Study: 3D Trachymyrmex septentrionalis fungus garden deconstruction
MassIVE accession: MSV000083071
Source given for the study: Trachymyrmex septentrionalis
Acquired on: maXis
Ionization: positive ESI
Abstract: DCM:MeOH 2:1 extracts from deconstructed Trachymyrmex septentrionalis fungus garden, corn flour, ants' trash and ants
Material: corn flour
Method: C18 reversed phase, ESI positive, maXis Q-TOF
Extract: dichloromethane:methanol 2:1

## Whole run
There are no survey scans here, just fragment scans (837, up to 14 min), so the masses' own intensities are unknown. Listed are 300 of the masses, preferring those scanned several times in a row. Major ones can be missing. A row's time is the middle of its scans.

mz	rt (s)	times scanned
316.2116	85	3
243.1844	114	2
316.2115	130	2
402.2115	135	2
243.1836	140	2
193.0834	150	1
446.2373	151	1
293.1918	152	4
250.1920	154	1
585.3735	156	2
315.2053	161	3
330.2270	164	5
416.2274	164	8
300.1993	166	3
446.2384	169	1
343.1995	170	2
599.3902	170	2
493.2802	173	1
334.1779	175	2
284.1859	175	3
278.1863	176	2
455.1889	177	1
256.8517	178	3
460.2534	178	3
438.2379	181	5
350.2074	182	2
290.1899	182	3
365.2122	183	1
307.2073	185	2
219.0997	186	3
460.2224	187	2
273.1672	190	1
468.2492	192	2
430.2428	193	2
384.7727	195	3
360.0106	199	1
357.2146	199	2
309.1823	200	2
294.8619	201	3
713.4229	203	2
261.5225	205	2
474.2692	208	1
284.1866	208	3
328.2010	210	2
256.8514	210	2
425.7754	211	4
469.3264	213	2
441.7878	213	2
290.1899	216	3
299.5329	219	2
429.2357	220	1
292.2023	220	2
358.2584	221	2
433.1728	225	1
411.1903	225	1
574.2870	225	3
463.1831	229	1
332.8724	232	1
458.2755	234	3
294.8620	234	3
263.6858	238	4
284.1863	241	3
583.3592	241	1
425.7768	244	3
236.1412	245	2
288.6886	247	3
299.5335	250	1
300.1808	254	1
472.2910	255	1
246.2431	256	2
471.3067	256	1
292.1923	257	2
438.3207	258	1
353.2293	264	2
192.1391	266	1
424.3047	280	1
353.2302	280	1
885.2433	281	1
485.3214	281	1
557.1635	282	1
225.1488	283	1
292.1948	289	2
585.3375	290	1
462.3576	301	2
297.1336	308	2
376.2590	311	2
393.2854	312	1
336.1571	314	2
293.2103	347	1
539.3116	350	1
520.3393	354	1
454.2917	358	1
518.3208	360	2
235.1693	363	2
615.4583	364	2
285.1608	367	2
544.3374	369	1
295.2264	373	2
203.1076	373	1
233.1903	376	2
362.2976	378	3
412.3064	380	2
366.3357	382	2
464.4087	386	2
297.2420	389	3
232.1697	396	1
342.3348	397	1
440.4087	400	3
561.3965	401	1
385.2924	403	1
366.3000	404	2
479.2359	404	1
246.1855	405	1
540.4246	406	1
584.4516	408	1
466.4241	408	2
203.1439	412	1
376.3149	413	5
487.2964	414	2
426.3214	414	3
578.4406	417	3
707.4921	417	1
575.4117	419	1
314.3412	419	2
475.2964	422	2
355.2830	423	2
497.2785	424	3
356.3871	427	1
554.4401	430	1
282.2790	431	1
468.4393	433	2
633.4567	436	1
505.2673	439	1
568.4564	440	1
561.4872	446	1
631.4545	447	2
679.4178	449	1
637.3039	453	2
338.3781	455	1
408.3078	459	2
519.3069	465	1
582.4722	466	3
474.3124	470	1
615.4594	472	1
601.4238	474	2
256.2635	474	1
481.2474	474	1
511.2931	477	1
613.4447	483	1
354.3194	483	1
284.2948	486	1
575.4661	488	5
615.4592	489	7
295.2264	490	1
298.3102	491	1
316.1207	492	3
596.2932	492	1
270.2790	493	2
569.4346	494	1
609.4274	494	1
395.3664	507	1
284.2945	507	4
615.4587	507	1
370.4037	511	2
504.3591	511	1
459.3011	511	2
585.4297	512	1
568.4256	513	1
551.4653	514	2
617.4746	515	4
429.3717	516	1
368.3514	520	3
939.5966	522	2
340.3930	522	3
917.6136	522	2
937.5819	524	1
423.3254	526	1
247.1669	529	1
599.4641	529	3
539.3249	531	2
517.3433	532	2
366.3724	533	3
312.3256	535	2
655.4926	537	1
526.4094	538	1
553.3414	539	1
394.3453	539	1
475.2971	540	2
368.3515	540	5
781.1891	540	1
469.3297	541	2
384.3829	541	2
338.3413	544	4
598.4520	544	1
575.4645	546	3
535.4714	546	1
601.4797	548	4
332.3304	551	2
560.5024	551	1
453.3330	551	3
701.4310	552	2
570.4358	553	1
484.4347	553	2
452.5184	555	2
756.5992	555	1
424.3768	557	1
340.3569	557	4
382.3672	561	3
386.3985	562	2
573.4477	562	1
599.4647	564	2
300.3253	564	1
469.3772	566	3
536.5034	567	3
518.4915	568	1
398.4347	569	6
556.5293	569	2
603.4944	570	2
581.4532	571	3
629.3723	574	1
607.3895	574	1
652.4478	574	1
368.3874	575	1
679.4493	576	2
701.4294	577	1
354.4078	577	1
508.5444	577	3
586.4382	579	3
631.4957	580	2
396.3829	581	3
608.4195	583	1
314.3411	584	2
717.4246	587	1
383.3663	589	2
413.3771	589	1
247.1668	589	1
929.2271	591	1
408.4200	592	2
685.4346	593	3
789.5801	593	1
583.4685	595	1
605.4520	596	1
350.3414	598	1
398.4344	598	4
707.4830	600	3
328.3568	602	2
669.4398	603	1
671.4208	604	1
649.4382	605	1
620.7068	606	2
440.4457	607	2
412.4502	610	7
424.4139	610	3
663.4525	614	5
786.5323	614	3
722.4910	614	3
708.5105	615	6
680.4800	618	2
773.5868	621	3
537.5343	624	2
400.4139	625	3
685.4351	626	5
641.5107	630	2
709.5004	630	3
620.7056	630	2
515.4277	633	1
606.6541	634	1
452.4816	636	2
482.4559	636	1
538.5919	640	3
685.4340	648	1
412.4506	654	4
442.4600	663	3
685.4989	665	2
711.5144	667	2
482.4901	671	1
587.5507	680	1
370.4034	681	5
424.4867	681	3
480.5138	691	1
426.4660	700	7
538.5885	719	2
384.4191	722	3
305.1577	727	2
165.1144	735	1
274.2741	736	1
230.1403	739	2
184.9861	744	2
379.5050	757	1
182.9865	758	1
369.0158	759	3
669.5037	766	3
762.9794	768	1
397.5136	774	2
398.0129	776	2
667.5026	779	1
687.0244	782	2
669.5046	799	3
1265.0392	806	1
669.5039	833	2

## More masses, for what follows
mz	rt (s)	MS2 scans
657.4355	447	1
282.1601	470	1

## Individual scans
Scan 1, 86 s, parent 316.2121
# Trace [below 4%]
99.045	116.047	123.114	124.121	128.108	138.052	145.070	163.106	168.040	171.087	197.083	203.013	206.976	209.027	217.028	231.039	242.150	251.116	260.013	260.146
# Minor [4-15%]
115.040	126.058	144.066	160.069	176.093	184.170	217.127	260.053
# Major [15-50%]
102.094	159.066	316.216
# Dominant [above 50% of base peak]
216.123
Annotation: Likely COC(=O)CCC(=O)OCCN1C(C)(C)CC(O)CC1(C)C (C16H29NO5, [M+H]+). Confidence 0.70. Likely class: Fatty Acyls.
Fragment ions: m/z 115.040 C5H7O3+ (*C(=O)CCC(=O)OC); m/z 144.066 C6H10NO3+; m/z 159.066 C7H11O4+ (*CCOC(=O)CCC(=O)OC); m/z 176.093 C7H14NO4+; m/z 184.170 C11H22NO+ (*CCN1C(C)(C)CC(O)CC1(C)C); m/z 216.123 C10H18NO4+; m/z 316.216 precursor
Ranked candidates for C16H29NO5 [M+H]+: COC(=O)CCC(=O)OCCN1C(C)(C)CC(O)CC1(C)C 70%; C=C(CC(=O)OC)OOCCN1C(C)(C)CC(O)CC1(C)C 3%; none of these 27%

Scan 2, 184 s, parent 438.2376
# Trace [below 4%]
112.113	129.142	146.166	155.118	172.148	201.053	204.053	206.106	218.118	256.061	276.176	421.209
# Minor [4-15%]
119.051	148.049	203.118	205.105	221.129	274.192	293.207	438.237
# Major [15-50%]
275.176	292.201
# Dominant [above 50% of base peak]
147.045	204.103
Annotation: C25H31N3O4, seen as [M+H]+. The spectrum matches Dicoumaroyl Spermidine, O=C(C=Cc1ccc(O)cc1)NCCCCNCCCNC(=O)C=Cc1ccc(O)cc1 (MSI level 2). Regioisomers cannot be ruled out by MS2.
Fragment ions: m/z 146.166 C7H20N3+; m/z 147.045 C9H7O2+ coumaroyl acylium; m/z 203.118 C12H15N2O+; m/z 204.103 C12H14NO2+ (*CCCNC(=O)C=Cc1ccc(O)cc1); m/z 221.129 C12H17N2O2+ (*NCCCNC(=O)C=Cc1ccc(O)cc1); m/z 274.192 C16H24N3O+; m/z 275.176 C16H23N2O2+; m/z 276.176 C20H22N+; m/z 292.201 C16H26N3O2+; m/z 438.237 precursor

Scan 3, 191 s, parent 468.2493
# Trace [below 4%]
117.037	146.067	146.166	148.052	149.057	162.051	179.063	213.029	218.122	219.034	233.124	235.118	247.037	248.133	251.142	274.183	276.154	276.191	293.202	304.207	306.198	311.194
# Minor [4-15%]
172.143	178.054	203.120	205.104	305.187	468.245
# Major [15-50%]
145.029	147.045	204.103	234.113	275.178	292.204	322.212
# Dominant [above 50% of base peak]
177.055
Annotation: [M+H]+ of C26H33N3O5; a weak lead is COc1cc(C=CC(=O)NCCCCN(CCCN)C(=O)C=Cc2ccc(O)cc2)ccc1O or something close to it. Confidence 0.53.
Fragment ions: m/z 145.029 C9H5O2+; m/z 147.045 C9H7O2+; m/z 177.055 C10H9O3+; m/z 204.103 C12H14NO2+; m/z 234.113 C13H16NO3+; m/z 275.178 C16H23N2O2+; m/z 292.204 C16H26N3O2+; m/z 305.187 C17H25N2O3+; m/z 322.212 C17H28N3O3+; m/z 468.245 precursor
Ranked candidates for C26H33N3O5 [M+H]+: COc1cc(C=CC(=O)NCCCCN(CCCN)C(=O)C=Cc2ccc(O)cc2)ccc1O 12%; COc1cc(C=CC(=O)NCCCCNCCCNC(=O)C=Cc2ccc(O)cc2)ccc1O 11%; COc1cc(C=CC(=O)N(CCCCN)CCCNC(=O)C=Cc2ccc(O)cc2)ccc1O 10%; COc1cc(C=CC(=O)NCCCNCCCCNC(=O)C=Cc2ccc(O)cc2)ccc1O 5%; none of these 62%

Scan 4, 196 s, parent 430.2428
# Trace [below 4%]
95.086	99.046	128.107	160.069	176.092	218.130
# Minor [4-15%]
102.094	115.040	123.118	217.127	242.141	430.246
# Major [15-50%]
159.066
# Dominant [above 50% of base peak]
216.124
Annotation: Likely COC(=O)CCC(=O)OCCN1C(C)(C)CC(OC(=O)CCC(=O)OC)CC1(C)C (C21H35NO8, [M+H]+). Confidence 0.78. Likely class: Carboxylic acids and derivatives.
Fragment ions: m/z 115.040 C5H7O3+ (*C(=O)CCC(=O)OC); m/z 123.118 C9H15+; m/z 159.066 C7H11O4+ (*CCOC(=O)CCC(=O)OC); m/z 216.124 C10H18NO4+; m/z 242.141 C12H20NO4+; m/z 430.246 precursor
Ranked candidates for C21H35NO8 [M+H]+: COC(=O)CCC(=O)OCCN1C(C)(C)CC(OC(=O)CCC(=O)OC)CC1(C)C 78%; none of these 22%

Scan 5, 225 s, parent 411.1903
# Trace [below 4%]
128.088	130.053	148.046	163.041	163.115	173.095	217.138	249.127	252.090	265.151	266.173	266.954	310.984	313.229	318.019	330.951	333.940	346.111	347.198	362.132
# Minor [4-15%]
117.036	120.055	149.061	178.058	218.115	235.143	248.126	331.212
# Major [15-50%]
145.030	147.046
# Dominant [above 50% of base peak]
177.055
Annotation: Likely COc1cc(C=CC(=O)NCCCCNC(=O)C=Cc2ccc(O)cc2)ccc1O (C23H26N2O5, [M+H]+). Confidence 0.74. Likely class: Cinnamic acids and derivatives. A better scan would help confirm this.
Fragment ions: m/z 147.046 C9H7O2+ coumaroyl acylium; m/z 149.061 C9H9O2+; m/z 177.055 C10H9O3+ feruloyl acylium; m/z 235.143 C13H19N2O2+ (*NCCCCNC(=O)C=Cc1ccc(O)cc1)
Ranked candidates for C23H26N2O5 [M+H]+: COc1cc(C=CC(=O)NCCCCNC(=O)C=Cc2ccc(O)cc2)ccc1O 74%; none of these 26%

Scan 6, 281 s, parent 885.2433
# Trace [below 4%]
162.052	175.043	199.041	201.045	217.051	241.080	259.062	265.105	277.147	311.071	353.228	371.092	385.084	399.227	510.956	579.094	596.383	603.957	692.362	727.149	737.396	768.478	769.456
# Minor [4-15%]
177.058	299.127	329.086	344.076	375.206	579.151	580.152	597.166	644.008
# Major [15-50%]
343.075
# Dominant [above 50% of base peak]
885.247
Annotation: Likely COc1cc(C=CC(=O)OCC2OC(COC(C)=O)(OC3OC(COC(C)=O)C(OC(C)=O)C(O)C3OC(C)=O)C(OC(=O)C=Cc3ccc(O)c(OC)c3)C2O)ccc1O or a close isomer (C40H46O21, [M+Na]+). Confidence 0.89. Likely class: Carboxylic acids and derivatives. A better scan would help confirm this.
Fragment ions: m/z 199.041 C12H7O3+; m/z 217.051 C12H9O4+; m/z 259.062 C14H11O5+; m/z 265.105 C12H18NaO5+; m/z 353.228 C27H29+; m/z 579.094 C23H24NaO16+; m/z 885.247 precursor
Ranked candidates for C40H46O21 [M+Na]+: COc1cc(C=CC(=O)OCC2OC(COC(C)=O)(OC3OC(COC(C)=O)C(OC(C)=O)C(O)C3OC(C)=O)C(OC(=O)C=Cc3ccc(O)c(OC)c3)C2O)ccc1O 16%; COc1cc(C=CC(=O)OCC2OC(COC(C)=O)(OC3OC(COC(C)=O)C(O)C(OC(C)=O)C3OC(C)=O)C(OC(=O)C=Cc3ccc(O)c(OC)c3)C2O)ccc1O 9%; COc1cc(C=CC(=O)OCC2OC(COC(C)=O)(OC3OC(COC(C)=O)C(OC(C)=O)C(OC(C)=O)C3O)C(OC(=O)C=Cc3ccc(O)c(OC)c3)C2O)ccc1O 5%; COc1cc(C=CC(=O)OCC2OC(CO)(OC3OC(COC(C)=O)C(OC(C)=O)C(O)C3OC(C)=O)C(OC(=O)C=Cc3ccc(OC(C)=O)c(OC)c3)C2O)ccc1O (in silico) 4%; none of these 66%

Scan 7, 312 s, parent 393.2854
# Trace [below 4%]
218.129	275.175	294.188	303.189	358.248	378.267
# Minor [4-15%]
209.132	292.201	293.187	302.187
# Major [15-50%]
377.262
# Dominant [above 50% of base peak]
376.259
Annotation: Tentatively CC(C)(C)C(=O)Nc1cc(NC(=O)C(C)(C)C)cc(NC(=O)C(C)(C)C)c1 (C21H33N3O3, [M+NH4]+). Confidence 0.67. Likely class: Benzene and substituted derivatives.
Fragment ions: m/z 292.201 C16H26N3O2+; m/z 293.187 C16H25N2O3+; m/z 376.259 C21H34N3O3+ (loss of NH3)
Ranked candidates for C21H33N3O3 [M+NH4]+: CC(C)(C)C(=O)Nc1cc(NC(=O)C(C)(C)C)cc(NC(=O)C(C)(C)C)c1 67%; N-[3,5-bis(2-methylbutanoylamino)phenyl]-2-methylbutanamide, CCC(C)C(=O)Nc1cc(NC(=O)C(C)CC)cc(NC(=O)C(C)CC)c1 5%; none of these 28%

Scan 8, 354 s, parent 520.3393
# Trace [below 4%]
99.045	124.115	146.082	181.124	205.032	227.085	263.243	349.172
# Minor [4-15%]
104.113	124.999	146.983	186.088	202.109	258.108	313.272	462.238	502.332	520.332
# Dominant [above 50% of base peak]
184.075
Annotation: A weak lead: LPC 18:2, C26H50NO7P, [M+H]+. Confidence 0.51.
Fragment ions: m/z 184.075 C5H15NO4P+; m/z 202.109 C9H16NO4+; m/z 502.332 C26H49NO6P+ (loss of H2O)

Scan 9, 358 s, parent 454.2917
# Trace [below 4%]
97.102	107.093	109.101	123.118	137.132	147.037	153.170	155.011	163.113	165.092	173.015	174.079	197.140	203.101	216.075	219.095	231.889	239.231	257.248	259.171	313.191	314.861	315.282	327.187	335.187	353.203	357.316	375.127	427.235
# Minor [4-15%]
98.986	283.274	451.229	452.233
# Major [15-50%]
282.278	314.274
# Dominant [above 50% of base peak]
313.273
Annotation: [M+H]+ of LPE 16:0, C21H44NO7P (rule-based lipid annotation). Branching and the place of the chain on the backbone are not determined.
Fragment ions: m/z 313.273 C19H37O3+

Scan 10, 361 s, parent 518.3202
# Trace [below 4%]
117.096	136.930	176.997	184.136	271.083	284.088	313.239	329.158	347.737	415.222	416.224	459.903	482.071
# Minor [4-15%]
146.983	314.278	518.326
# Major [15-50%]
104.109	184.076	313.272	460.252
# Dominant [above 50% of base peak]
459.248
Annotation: [M+Na]+ of LPC 16:0, C24H50NO7P. Confidence 0.95.
Fragment ions: m/z 146.983 C2H5NaO4P+; m/z 184.076 C12H10NO+; m/z 459.248 C21H41NaO7P+ (loss of C3H9N); m/z 518.326 precursor

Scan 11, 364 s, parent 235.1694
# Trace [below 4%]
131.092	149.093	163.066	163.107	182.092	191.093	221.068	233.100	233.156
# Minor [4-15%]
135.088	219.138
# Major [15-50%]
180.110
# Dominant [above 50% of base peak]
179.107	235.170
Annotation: Tentatively 3,5-Ditert-butyl-4-hydroxybenzaldehyde, CC(C)(C)c1cc(C=O)cc(C(C)(C)C)c1O (C15H22O2, [M+H]+). A better scan would help confirm this. Confidence 0.68.
Fragment ions: m/z 179.107 C11H15O2+ (loss of C4H8); m/z 219.138 C14H19O2+ (loss of CH4); m/z 235.170 precursor
Ranked candidates for C15H22O2 [M+H]+: 3,5-Ditert-butyl-4-hydroxybenzaldehyde, CC(C)(C)c1cc(C=O)cc(C(C)(C)C)c1O 68%; 3,5-Di-tert-butylsalicylaldehyde, CC(C)(C)c1cc(C=O)c(O)c(C(C)(C)C)c1 14%; 3,5-Di-tert-butylbenzoic acid, CC(C)(C)c1cc(C(=O)O)cc(C(C)(C)C)c1 4%; none of these 14%

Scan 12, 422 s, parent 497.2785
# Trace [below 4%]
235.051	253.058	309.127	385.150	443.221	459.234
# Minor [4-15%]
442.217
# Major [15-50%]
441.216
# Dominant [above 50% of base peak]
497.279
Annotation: Tentatively Cc1c(C)c(S(=O)(=O)NC(N)=NCCCC(N)C(=O)OC(C)(C)C)c(C)c2c1OC(C)(C)CC2 (C24H40N4O5S, [M+H]+). A better scan would help confirm this. Confidence 0.54.
Fragment ions: m/z 441.216 C20H33N4O5S+ (loss of C4H8); m/z 497.279 precursor
Ranked candidates for C24H40N4O5S [M+H]+: Cc1c(C)c(S(=O)(=O)NC(N)=NCCCC(N)C(=O)OC(C)(C)C)c(C)c2c1OC(C)(C)CC2 54%; none of these 46%

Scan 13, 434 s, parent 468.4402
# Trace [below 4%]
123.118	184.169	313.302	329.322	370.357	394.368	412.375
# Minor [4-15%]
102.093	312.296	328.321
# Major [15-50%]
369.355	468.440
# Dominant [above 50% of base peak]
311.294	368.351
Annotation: [M+H]+ of C29H57NO3; a weak lead is CCCCCCCCCCCCCCCCCC(=O)OCCN1C(C)(C)CC(O)CC1(C)C or something close to it. Confidence 0.63. Likely class: Fatty Acyls.
Fragment ions: m/z 311.294 C20H39O2+; m/z 328.321 C20H42NO2+; m/z 368.351 C23H46NO2+; m/z 468.440 precursor

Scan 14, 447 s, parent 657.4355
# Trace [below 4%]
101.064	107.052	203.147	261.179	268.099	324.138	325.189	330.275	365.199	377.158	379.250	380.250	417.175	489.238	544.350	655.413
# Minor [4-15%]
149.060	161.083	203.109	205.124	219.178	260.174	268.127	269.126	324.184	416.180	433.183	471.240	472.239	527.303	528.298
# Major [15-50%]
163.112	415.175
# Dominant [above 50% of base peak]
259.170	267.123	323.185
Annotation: Tentatively CC(C)(C)c1cc(CCC(=O)OCC(CO)(CO)COC(=O)CCc2cc(C(C)(C)C)c(O)c(C(C)(C)C)c2)cc(C(C)(C)C)c1O (C39H60O8, [M+H]+). Confidence 0.62. Likely class: Benzene and substituted derivatives.
Fragment ions: m/z 149.060 C9H9O2+; m/z 163.112 C11H15O+; m/z 205.124 C13H17O2+; m/z 259.170 C17H23O2+; m/z 267.123 C14H19O5+; m/z 323.185 C18H27O5+; m/z 415.175 C23H27O7+; m/z 471.240 C27H35O7+; m/z 527.303 C31H43O7+
Ranked candidates for C39H60O8 [M+H]+: CC(C)(C)c1cc(CCC(=O)OCC(CO)(CO)COC(=O)CCc2cc(C(C)(C)C)c(O)c(C(C)(C)C)c2)cc(C(C)(C)C)c1O 62%; CC(C)(C)c1cc(CCC(=O)OCC(C)(COC(=O)CCc2cc(C(C)(C)C)c(O)c(C(C)(C)C)c2)C(O)O)cc(C(C)(C)C)c1O 7%; none of these 31%

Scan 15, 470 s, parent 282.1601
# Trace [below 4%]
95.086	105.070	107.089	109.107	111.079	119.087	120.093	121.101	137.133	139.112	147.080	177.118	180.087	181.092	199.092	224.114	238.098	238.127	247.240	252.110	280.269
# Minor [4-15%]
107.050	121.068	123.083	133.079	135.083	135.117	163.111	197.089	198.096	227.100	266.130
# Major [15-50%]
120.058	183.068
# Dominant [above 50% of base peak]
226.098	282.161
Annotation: Tentatively 2-(benzotriazol-2-yl)-6-tert-butyl-4-methylphenol, Cc1cc(-n2nc3ccccc3n2)c(O)c(C(C)(C)C)c1 (C17H19N3O, [M+H]+). Confidence 0.52.
Fragment ions: m/z 107.050 C7H7O+; m/z 120.058 C8H8O+•; m/z 135.117 C10H15+; m/z 183.068 C12H9NO+•; m/z 226.098 C13H12N3O+ (loss of C4H8); m/z 266.130 C16H16N3O+ (loss of CH4); m/z 282.161 precursor
Ranked candidates for C17H19N3O [M+H]+: 2-(benzotriazol-2-yl)-6-tert-butyl-4-methylphenol, Cc1cc(-n2nc3ccccc3n2)c(O)c(C(C)(C)C)c1 52%; 2-(benzotriazol-2-yl)-6-tert-butyl-3-methylphenol, Cc1ccc(C(C)(C)C)c(O)c1-n1nc2ccccc2n1 5%; 2-(benzotriazol-2-yl)-4-tert-butyl-6-methylphenol, Cc1cc(C(C)(C)C)cc(-n2nc3ccccc3n2)c1O 3%; 2-(benzotriazol-2-yl)-5-tert-butyl-4-methylphenol, Cc1cc(-n2nc3ccccc3n2)c(O)cc1C(C)(C)C 3%; none of these 37%

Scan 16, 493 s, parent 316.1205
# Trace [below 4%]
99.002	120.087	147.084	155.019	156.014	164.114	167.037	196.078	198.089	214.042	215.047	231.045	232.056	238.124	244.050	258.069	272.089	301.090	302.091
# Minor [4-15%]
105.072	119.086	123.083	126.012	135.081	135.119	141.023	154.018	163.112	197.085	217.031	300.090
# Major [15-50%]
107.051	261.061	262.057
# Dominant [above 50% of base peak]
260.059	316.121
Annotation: Likely Bumetrizole, Cc1cc(-n2nc3ccc(Cl)cc3n2)c(O)c(C(C)(C)C)c1 (C17H18ClN3O, [M+H]+). Confidence 0.89. Likely class: Azoles.
Fragment ions: m/z 119.086 C9H11+; m/z 126.012 C6H5ClN+; m/z 135.081 C9H11O+; m/z 141.023 C6H6ClN2+; m/z 154.018 C8H7ClO+•; m/z 163.112 C11H15O+ (*c1cc(C)cc(C(C)(C)C)c1O); m/z 197.085 C10H14ClN2+; m/z 260.059 C13H11ClN3O+ (*c1cc(C)cc(-n2nc3ccc(Cl)cc3n2)c1O); m/z 300.090 C16H15ClN3O+ (loss of CH4); m/z 316.121 precursor
Ranked candidates for C17H18ClN3O [M+H]+: Bumetrizole, Cc1cc(-n2nc3ccc(Cl)cc3n2)c(O)c(C(C)(C)C)c1 89%; none of these 11%

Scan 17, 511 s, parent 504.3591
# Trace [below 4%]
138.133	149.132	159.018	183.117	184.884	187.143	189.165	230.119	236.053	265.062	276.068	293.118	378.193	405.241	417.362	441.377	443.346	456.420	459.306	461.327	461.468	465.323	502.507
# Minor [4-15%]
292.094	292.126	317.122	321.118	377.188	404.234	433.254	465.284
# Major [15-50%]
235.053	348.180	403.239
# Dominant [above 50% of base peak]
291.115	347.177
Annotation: Tentatively bis(2,4-ditert-butylphenyl) ethyl phosphite, CCOP(Oc1ccc(C(C)(C)C)cc1C(C)(C)C)Oc1ccc(C(C)(C)C)cc1C(C)(C)C (C30H47O3P, [M+NH4]+). A better scan would help confirm this. Confidence 0.58.
Fragment ions: m/z 235.053 C12H12O3P+; m/z 291.115 C16H20O3P+; m/z 347.177 C20H28O3P+; m/z 403.239 C24H36O3P+; m/z 404.234 C23H35NO3P+
Ranked candidates for C30H47O3P [M+NH4]+: bis(2,4-ditert-butylphenyl) ethyl phosphite, CCOP(Oc1ccc(C(C)(C)C)cc1C(C)(C)C)Oc1ccc(C(C)(C)C)cc1C(C)(C)C 58%; none of these 42%

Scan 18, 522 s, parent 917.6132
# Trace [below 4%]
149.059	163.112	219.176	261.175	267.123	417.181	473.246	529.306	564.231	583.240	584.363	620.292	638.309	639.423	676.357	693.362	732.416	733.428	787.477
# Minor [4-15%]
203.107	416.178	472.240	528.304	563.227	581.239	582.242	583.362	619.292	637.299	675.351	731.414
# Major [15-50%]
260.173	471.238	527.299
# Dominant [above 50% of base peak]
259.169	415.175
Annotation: Likely CC(C)(C)c1cc(CCC(=O)OCC(CO)(COC(=O)CCc2cc(C(C)(C)C)c(O)c(C(C)(C)C)c2)COC(=O)CCc2cc(C(C)(C)C)c(O)c(C(C)(C)C)c2)cc(C(C)(C)C)c1O (C56H84O10, [M+H]+). Confidence 0.73.
Fragment ions: m/z 203.107 C13H15O2+; m/z 259.169 C17H23O2+; m/z 415.175 C23H27O7+; m/z 471.238 C27H35O7+; m/z 527.299 C31H43O7+; m/z 563.227 C32H35O9+; m/z 581.239 C32H37O10+; m/z 583.362 C35H51O7+; m/z 619.292 C36H43O9+; m/z 637.299 C36H45O10+; m/z 675.351 C40H51O9+; m/z 731.414 C44H59O9+
Ranked candidates for C56H84O10 [M+H]+: CC(C)(C)c1cc(CCC(=O)OCC(CO)(COC(=O)CCc2cc(C(C)(C)C)c(O)c(C(C)(C)C)c2)COC(=O)CCc2cc(C(C)(C)C)c(O)c(C(C)(C)C)c2)cc(C(C)(C)C)c1O 73%; none of these 27%

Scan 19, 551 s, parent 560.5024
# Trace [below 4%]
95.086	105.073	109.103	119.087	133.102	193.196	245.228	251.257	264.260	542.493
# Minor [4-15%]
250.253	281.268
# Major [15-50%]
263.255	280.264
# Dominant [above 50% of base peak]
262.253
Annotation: A weak lead: Cer 36:4;O2, C36H65NO3, [M+H]+. Confidence 0.51.
Fragment ions: m/z 250.253 C17H32N+; m/z 262.253 C18H32N+; m/z 280.264 C18H34NO+

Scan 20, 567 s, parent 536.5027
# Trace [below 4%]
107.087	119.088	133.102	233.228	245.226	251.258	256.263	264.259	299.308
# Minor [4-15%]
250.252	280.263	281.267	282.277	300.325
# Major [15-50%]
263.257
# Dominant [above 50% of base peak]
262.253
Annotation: A weak lead: Cer 34:2;O2, C34H65NO3, [M+H]+. Confidence 0.54.
Fragment ions: m/z 262.253 C18H32N+; m/z 280.263 C18H34NO+

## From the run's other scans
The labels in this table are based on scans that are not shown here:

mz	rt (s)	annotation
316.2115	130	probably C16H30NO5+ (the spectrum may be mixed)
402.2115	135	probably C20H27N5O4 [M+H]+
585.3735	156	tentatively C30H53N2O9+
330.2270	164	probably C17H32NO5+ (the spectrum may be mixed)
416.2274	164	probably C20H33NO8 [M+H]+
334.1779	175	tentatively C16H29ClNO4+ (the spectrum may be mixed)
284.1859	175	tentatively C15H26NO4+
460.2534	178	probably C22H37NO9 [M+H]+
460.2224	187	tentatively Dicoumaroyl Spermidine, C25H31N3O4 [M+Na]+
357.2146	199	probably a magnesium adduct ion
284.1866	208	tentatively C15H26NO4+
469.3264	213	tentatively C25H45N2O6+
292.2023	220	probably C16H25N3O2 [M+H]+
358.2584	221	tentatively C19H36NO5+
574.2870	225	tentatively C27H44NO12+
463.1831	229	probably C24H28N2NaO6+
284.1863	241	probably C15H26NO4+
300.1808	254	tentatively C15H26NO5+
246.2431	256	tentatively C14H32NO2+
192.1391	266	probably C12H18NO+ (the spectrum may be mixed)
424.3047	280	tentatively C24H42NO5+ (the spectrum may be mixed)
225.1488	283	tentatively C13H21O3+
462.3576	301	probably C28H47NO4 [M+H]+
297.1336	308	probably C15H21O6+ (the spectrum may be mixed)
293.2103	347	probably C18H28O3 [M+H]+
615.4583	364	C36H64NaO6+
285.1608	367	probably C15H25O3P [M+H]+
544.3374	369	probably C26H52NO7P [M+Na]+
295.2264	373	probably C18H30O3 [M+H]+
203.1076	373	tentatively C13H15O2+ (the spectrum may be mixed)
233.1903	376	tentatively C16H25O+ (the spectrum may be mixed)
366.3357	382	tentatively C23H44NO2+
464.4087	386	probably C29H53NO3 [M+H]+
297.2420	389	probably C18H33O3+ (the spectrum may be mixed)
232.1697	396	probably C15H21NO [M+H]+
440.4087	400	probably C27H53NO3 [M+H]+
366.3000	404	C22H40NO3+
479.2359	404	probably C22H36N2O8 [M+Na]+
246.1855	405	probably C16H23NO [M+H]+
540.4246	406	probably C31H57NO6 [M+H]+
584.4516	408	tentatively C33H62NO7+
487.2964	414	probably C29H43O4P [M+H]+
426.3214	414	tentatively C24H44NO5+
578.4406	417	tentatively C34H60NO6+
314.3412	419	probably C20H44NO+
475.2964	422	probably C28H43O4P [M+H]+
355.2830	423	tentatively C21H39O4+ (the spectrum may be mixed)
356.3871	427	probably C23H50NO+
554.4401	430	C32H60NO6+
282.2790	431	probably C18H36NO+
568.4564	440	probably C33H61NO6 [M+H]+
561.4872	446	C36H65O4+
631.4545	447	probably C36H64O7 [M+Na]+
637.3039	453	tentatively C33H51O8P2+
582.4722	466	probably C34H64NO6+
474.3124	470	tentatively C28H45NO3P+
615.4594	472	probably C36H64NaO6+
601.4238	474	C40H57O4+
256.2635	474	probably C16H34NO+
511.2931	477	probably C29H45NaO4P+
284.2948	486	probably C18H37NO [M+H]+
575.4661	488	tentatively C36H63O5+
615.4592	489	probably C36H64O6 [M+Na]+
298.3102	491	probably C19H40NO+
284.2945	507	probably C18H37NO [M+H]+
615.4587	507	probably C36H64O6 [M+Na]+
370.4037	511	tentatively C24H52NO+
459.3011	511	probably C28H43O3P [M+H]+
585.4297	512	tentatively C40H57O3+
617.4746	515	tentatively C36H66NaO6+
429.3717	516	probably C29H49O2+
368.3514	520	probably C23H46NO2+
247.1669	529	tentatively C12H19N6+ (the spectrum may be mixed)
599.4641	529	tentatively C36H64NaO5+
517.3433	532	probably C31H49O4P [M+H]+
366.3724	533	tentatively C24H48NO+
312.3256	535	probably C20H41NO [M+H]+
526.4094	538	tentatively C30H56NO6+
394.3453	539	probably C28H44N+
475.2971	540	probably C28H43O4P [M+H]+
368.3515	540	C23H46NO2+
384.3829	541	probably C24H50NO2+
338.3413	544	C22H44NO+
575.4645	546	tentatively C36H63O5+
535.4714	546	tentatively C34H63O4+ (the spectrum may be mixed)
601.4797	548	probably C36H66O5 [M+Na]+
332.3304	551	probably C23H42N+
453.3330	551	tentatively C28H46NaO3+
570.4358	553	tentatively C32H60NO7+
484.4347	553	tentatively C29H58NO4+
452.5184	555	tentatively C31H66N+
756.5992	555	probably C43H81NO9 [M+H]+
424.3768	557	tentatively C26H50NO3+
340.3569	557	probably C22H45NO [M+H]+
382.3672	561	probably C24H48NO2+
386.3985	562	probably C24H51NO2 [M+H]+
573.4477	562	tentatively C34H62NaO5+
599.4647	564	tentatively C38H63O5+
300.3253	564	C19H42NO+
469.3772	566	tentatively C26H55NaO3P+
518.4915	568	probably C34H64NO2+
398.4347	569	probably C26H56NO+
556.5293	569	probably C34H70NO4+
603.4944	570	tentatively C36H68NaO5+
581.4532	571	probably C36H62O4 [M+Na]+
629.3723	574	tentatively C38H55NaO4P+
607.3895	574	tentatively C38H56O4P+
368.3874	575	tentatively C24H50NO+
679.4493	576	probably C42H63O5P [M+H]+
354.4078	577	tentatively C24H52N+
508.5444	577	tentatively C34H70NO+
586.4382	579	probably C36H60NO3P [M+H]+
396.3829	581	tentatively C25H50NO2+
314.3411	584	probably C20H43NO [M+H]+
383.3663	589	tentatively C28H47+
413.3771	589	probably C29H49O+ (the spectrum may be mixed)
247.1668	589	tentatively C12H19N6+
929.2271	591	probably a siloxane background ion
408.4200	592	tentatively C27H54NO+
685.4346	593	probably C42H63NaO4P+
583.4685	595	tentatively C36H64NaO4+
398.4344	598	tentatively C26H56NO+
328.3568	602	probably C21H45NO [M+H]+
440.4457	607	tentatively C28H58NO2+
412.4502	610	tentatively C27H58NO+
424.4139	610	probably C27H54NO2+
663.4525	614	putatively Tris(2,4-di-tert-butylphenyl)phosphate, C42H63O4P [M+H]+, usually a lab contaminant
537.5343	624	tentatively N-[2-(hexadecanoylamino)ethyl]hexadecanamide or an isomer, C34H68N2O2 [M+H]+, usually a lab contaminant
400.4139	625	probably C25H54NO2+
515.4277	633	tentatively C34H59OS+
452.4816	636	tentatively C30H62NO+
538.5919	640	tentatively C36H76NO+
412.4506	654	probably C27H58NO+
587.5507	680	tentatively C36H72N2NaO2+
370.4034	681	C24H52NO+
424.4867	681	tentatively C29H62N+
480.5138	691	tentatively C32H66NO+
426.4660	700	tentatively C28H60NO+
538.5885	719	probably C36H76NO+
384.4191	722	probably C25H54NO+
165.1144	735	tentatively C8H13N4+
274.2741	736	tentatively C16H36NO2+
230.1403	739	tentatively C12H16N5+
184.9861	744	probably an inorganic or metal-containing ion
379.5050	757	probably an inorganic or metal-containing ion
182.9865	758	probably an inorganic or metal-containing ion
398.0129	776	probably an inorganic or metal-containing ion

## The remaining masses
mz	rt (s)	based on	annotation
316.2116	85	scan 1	likely COC(=O)CCC(=O)OCCN1C(C)(C)CC(O)CC1(C)C, C16H29NO5 [M+H]+, usually a lab contaminant
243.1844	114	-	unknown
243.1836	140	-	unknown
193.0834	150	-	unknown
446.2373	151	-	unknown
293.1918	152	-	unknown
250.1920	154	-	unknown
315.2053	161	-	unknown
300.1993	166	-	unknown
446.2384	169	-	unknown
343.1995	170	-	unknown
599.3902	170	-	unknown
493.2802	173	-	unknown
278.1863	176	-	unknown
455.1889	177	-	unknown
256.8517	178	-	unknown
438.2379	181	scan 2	putatively Dicoumaroyl Spermidine, C25H31N3O4 [M+H]+
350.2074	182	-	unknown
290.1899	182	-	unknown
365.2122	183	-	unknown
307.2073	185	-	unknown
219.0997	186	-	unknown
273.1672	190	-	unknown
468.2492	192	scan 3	tentatively COc1cc(C=CC(=O)NCCCCN(CCCN)C(=O)C=Cc2ccc(O)cc2)ccc1O or an isomer, C26H33N3O5 [M+H]+
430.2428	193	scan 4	likely COC(=O)CCC(=O)OCCN1C(C)(C)CC(OC(=O)CCC(=O)OC)CC1(C)C, C21H35NO8 [M+H]+, usually a lab contaminant
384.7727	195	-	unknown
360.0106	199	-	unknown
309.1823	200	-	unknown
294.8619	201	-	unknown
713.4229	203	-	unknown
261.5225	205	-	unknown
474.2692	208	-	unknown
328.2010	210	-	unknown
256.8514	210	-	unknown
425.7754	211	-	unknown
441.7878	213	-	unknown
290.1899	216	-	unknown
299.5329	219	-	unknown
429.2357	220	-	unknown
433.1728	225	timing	probably [M+Na]+ of the molecule that gives 411.1903 (C23H26N2O5)
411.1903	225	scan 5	likely COc1cc(C=CC(=O)NCCCCNC(=O)C=Cc2ccc(O)cc2)ccc1O, C23H26N2O5 [M+H]+
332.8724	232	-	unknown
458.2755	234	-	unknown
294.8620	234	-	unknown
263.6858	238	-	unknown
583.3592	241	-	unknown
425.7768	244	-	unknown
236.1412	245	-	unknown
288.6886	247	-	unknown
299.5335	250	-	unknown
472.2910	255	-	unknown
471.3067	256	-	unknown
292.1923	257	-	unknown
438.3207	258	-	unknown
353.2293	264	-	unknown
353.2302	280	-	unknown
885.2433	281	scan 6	likely COc1cc(C=CC(=O)OCC2OC(COC(C)=O)(OC3OC(COC(C)=O)C(OC(C)=O)C(O)C3OC(C)=O)C(OC(=O)C=Cc3ccc(O)c(OC)c3)C2O)ccc1O or an isomer, C40H46O21 [M+Na]+
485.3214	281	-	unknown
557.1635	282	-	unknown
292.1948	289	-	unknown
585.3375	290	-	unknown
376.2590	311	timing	probably [M+H]+ of the molecule that gives 393.2854 (C21H33N3O3), usually a lab contaminant
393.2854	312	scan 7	tentatively CC(C)(C)C(=O)Nc1cc(NC(=O)C(C)(C)C)cc(NC(=O)C(C)(C)C)c1, C21H33N3O3 [M+NH4]+, usually a lab contaminant
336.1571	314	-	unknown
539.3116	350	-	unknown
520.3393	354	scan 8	tentatively LPC 18:2, C26H50NO7P [M+H]+
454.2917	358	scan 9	LPE 16:0, C21H44NO7P [M+H]+
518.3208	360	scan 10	LPC 16:0, C24H50NO7P [M+Na]+
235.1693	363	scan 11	tentatively 3,5-Ditert-butyl-4-hydroxybenzaldehyde, C15H22O2 [M+H]+, usually a lab contaminant
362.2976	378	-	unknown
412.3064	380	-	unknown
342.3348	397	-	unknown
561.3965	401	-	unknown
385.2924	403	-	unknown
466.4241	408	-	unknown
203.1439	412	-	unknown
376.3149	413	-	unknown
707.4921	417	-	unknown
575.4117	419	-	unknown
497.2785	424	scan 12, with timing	tentatively Cc1c(C)c(S(=O)(=O)NC(N)=NCCCC(N)C(=O)OC(C)(C)C)c(C)c2c1OC(C)(C)CC2, C24H40N4O5S [M+H]+, though it may just be [M+Na]+ of the molecule that gives 475.2964 (C28H43O4P)
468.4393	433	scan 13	tentatively CCCCCCCCCCCCCCCCCC(=O)OCCN1C(C)(C)CC(O)CC1(C)C or an isomer, C29H57NO3 [M+H]+, usually a lab contaminant
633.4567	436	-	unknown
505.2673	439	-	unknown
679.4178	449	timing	probably [M+Na]+ of the molecule that gives 657.4355 (C39H60O8), usually a lab contaminant
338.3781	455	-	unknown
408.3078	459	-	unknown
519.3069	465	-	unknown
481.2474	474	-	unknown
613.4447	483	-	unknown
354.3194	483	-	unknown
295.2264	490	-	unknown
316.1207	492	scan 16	likely Bumetrizole, C17H18ClN3O [M+H]+, usually a lab contaminant
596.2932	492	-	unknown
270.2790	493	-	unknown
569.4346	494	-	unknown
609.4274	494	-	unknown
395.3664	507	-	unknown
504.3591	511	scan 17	tentatively bis(2,4-ditert-butylphenyl) ethyl phosphite, C30H47O3P [M+NH4]+, usually a lab contaminant
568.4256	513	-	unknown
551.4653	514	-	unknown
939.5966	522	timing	probably [M+Na]+ of the molecule that gives 917.6136 (C56H84O10), usually a lab contaminant
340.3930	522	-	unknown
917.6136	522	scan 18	likely CC(C)(C)c1cc(CCC(=O)OCC(CO)(COC(=O)CCc2cc(C(C)(C)C)c(O)c(C(C)(C)C)c2)COC(=O)CCc2cc(C(C)(C)C)c(O)c(C(C)(C)C)c2)cc(C(C)(C)C)c1O, C56H84O10 [M+H]+, usually a lab contaminant
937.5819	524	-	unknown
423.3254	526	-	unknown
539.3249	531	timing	probably [M+Na]+ of the molecule that gives 517.3433 (C31H49O4P)
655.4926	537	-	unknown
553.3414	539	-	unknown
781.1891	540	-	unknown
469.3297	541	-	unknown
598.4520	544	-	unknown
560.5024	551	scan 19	tentatively Cer 36:4;O2, C36H65NO3 [M+H]+
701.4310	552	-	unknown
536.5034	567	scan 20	tentatively Cer 34:2;O2, C34H65NO3 [M+H]+
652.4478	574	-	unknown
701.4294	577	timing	probably [M+Na]+ of the molecule that gives 679.4493 (C42H63O5P)
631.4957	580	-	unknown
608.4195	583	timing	probably [M+Na]+ of the molecule that gives 586.4382 (C36H60NO3P)
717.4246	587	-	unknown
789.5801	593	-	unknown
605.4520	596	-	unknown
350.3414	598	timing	probably [M+Na]+ of the molecule that gives 328.3568 (C21H45NO)
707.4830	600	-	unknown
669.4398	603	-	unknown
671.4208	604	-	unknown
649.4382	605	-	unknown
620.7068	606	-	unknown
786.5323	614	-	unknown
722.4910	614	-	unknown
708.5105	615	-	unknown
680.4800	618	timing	probably [M+NH4]+ of the molecule that gives 663.4525 (putatively Tris(2,4-di-tert-butylphenyl)phosphate), usually a lab contaminant
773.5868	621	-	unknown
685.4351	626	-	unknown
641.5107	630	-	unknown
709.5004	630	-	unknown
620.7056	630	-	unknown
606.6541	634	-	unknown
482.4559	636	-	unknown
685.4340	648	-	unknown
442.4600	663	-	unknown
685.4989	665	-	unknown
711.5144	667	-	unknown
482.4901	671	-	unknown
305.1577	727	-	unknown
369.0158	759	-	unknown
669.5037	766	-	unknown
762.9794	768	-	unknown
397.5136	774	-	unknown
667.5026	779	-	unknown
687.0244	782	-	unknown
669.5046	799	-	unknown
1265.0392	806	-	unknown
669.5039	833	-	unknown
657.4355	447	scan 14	tentatively CC(C)(C)c1cc(CCC(=O)OCC(CO)(CO)COC(=O)CCc2cc(C(C)(C)C)c(O)c(C(C)(C)C)c2)cc(C(C)(C)C)c1O, C39H60O8 [M+H]+, usually a lab contaminant
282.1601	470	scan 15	tentatively 2-(benzotriazol-2-yl)-6-tert-butyl-4-methylphenol, C17H19N3O [M+H]+, usually a lab contaminant

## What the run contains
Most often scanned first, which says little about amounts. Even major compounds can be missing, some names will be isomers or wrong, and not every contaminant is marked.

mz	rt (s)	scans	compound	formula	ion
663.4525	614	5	putatively Tris(2,4-di-tert-butylphenyl)phosphate, usually a lab contaminant	C42H63O4P	[M+H]+
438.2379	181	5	putatively Dicoumaroyl Spermidine	C25H31N3O4	[M+H]+
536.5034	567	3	tentatively Cer 34:2;O2	C34H65NO3	[M+H]+
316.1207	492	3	likely Bumetrizole, usually a lab contaminant	C17H18ClN3O	[M+H]+
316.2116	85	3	likely COC(=O)CCC(=O)OCCN1C(C)(C)CC(O)CC1(C)C, usually a lab contaminant	C16H29NO5	[M+H]+
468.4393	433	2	tentatively CCCCCCCCCCCCCCCCCC(=O)OCCN1C(C)(C)CC(O)CC1(C)C or an isomer, usually a lab contaminant	C29H57NO3	[M+H]+
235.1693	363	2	tentatively 3,5-Ditert-butyl-4-hydroxybenzaldehyde, usually a lab contaminant	C15H22O2	[M+H]+
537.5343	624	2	tentatively N-[2-(hexadecanoylamino)ethyl]hexadecanamide or an isomer, usually a lab contaminant	C34H68N2O2	[M+H]+
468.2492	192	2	tentatively COc1cc(C=CC(=O)NCCCCN(CCCN)C(=O)C=Cc2ccc(O)cc2)ccc1O or an isomer	C26H33N3O5	[M+H]+
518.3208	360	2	LPC 16:0	C24H50NO7P	[M+Na]+
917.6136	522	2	likely CC(C)(C)c1cc(CCC(=O)OCC(CO)(COC(=O)CCc2cc(C(C)(C)C)c(O)c(C(C)(C)C)c2)COC(=O)CCc2cc(C(C)(C)C)c(O)c(C(C)(C)C)c2)cc(C(C)(C)C)c1O, usually a lab contaminant	C56H84O10	[M+H]+
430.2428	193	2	likely COC(=O)CCC(=O)OCCN1C(C)(C)CC(OC(=O)CCC(=O)OC)CC1(C)C, usually a lab contaminant	C21H35NO8	[M+H]+
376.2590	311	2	tentatively CC(C)(C)C(=O)Nc1cc(NC(=O)C(C)(C)C)cc(NC(=O)C(C)(C)C)c1, usually a lab contaminant	C21H33N3O3	probably [M+H]+
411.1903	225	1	likely COc1cc(C=CC(=O)NCCCCNC(=O)C=Cc2ccc(O)cc2)ccc1O	C23H26N2O5	[M+H]+
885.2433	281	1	likely COc1cc(C=CC(=O)OCC2OC(COC(C)=O)(OC3OC(COC(C)=O)C(OC(C)=O)C(O)C3OC(C)=O)C(OC(=O)C=Cc3ccc(O)c(OC)c3)C2O)ccc1O or an isomer	C40H46O21	[M+Na]+
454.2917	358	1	LPE 16:0	C21H44NO7P	[M+H]+
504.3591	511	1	tentatively bis(2,4-ditert-butylphenyl) ethyl phosphite, usually a lab contaminant	C30H47O3P	[M+NH4]+
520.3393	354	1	tentatively LPC 18:2	C26H50NO7P	[M+H]+
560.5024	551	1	tentatively Cer 36:4;O2	C36H65NO3	[M+H]+
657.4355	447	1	tentatively CC(C)(C)c1cc(CCC(=O)OCC(CO)(CO)COC(=O)CCc2cc(C(C)(C)C)c(O)c(C(C)(C)C)c2)cc(C(C)(C)C)c1O, usually a lab contaminant	C39H60O8	[M+H]+
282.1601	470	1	tentatively 2-(benzotriazol-2-yl)-6-tert-butyl-4-methylphenol, usually a lab contaminant	C17H19N3O	[M+H]+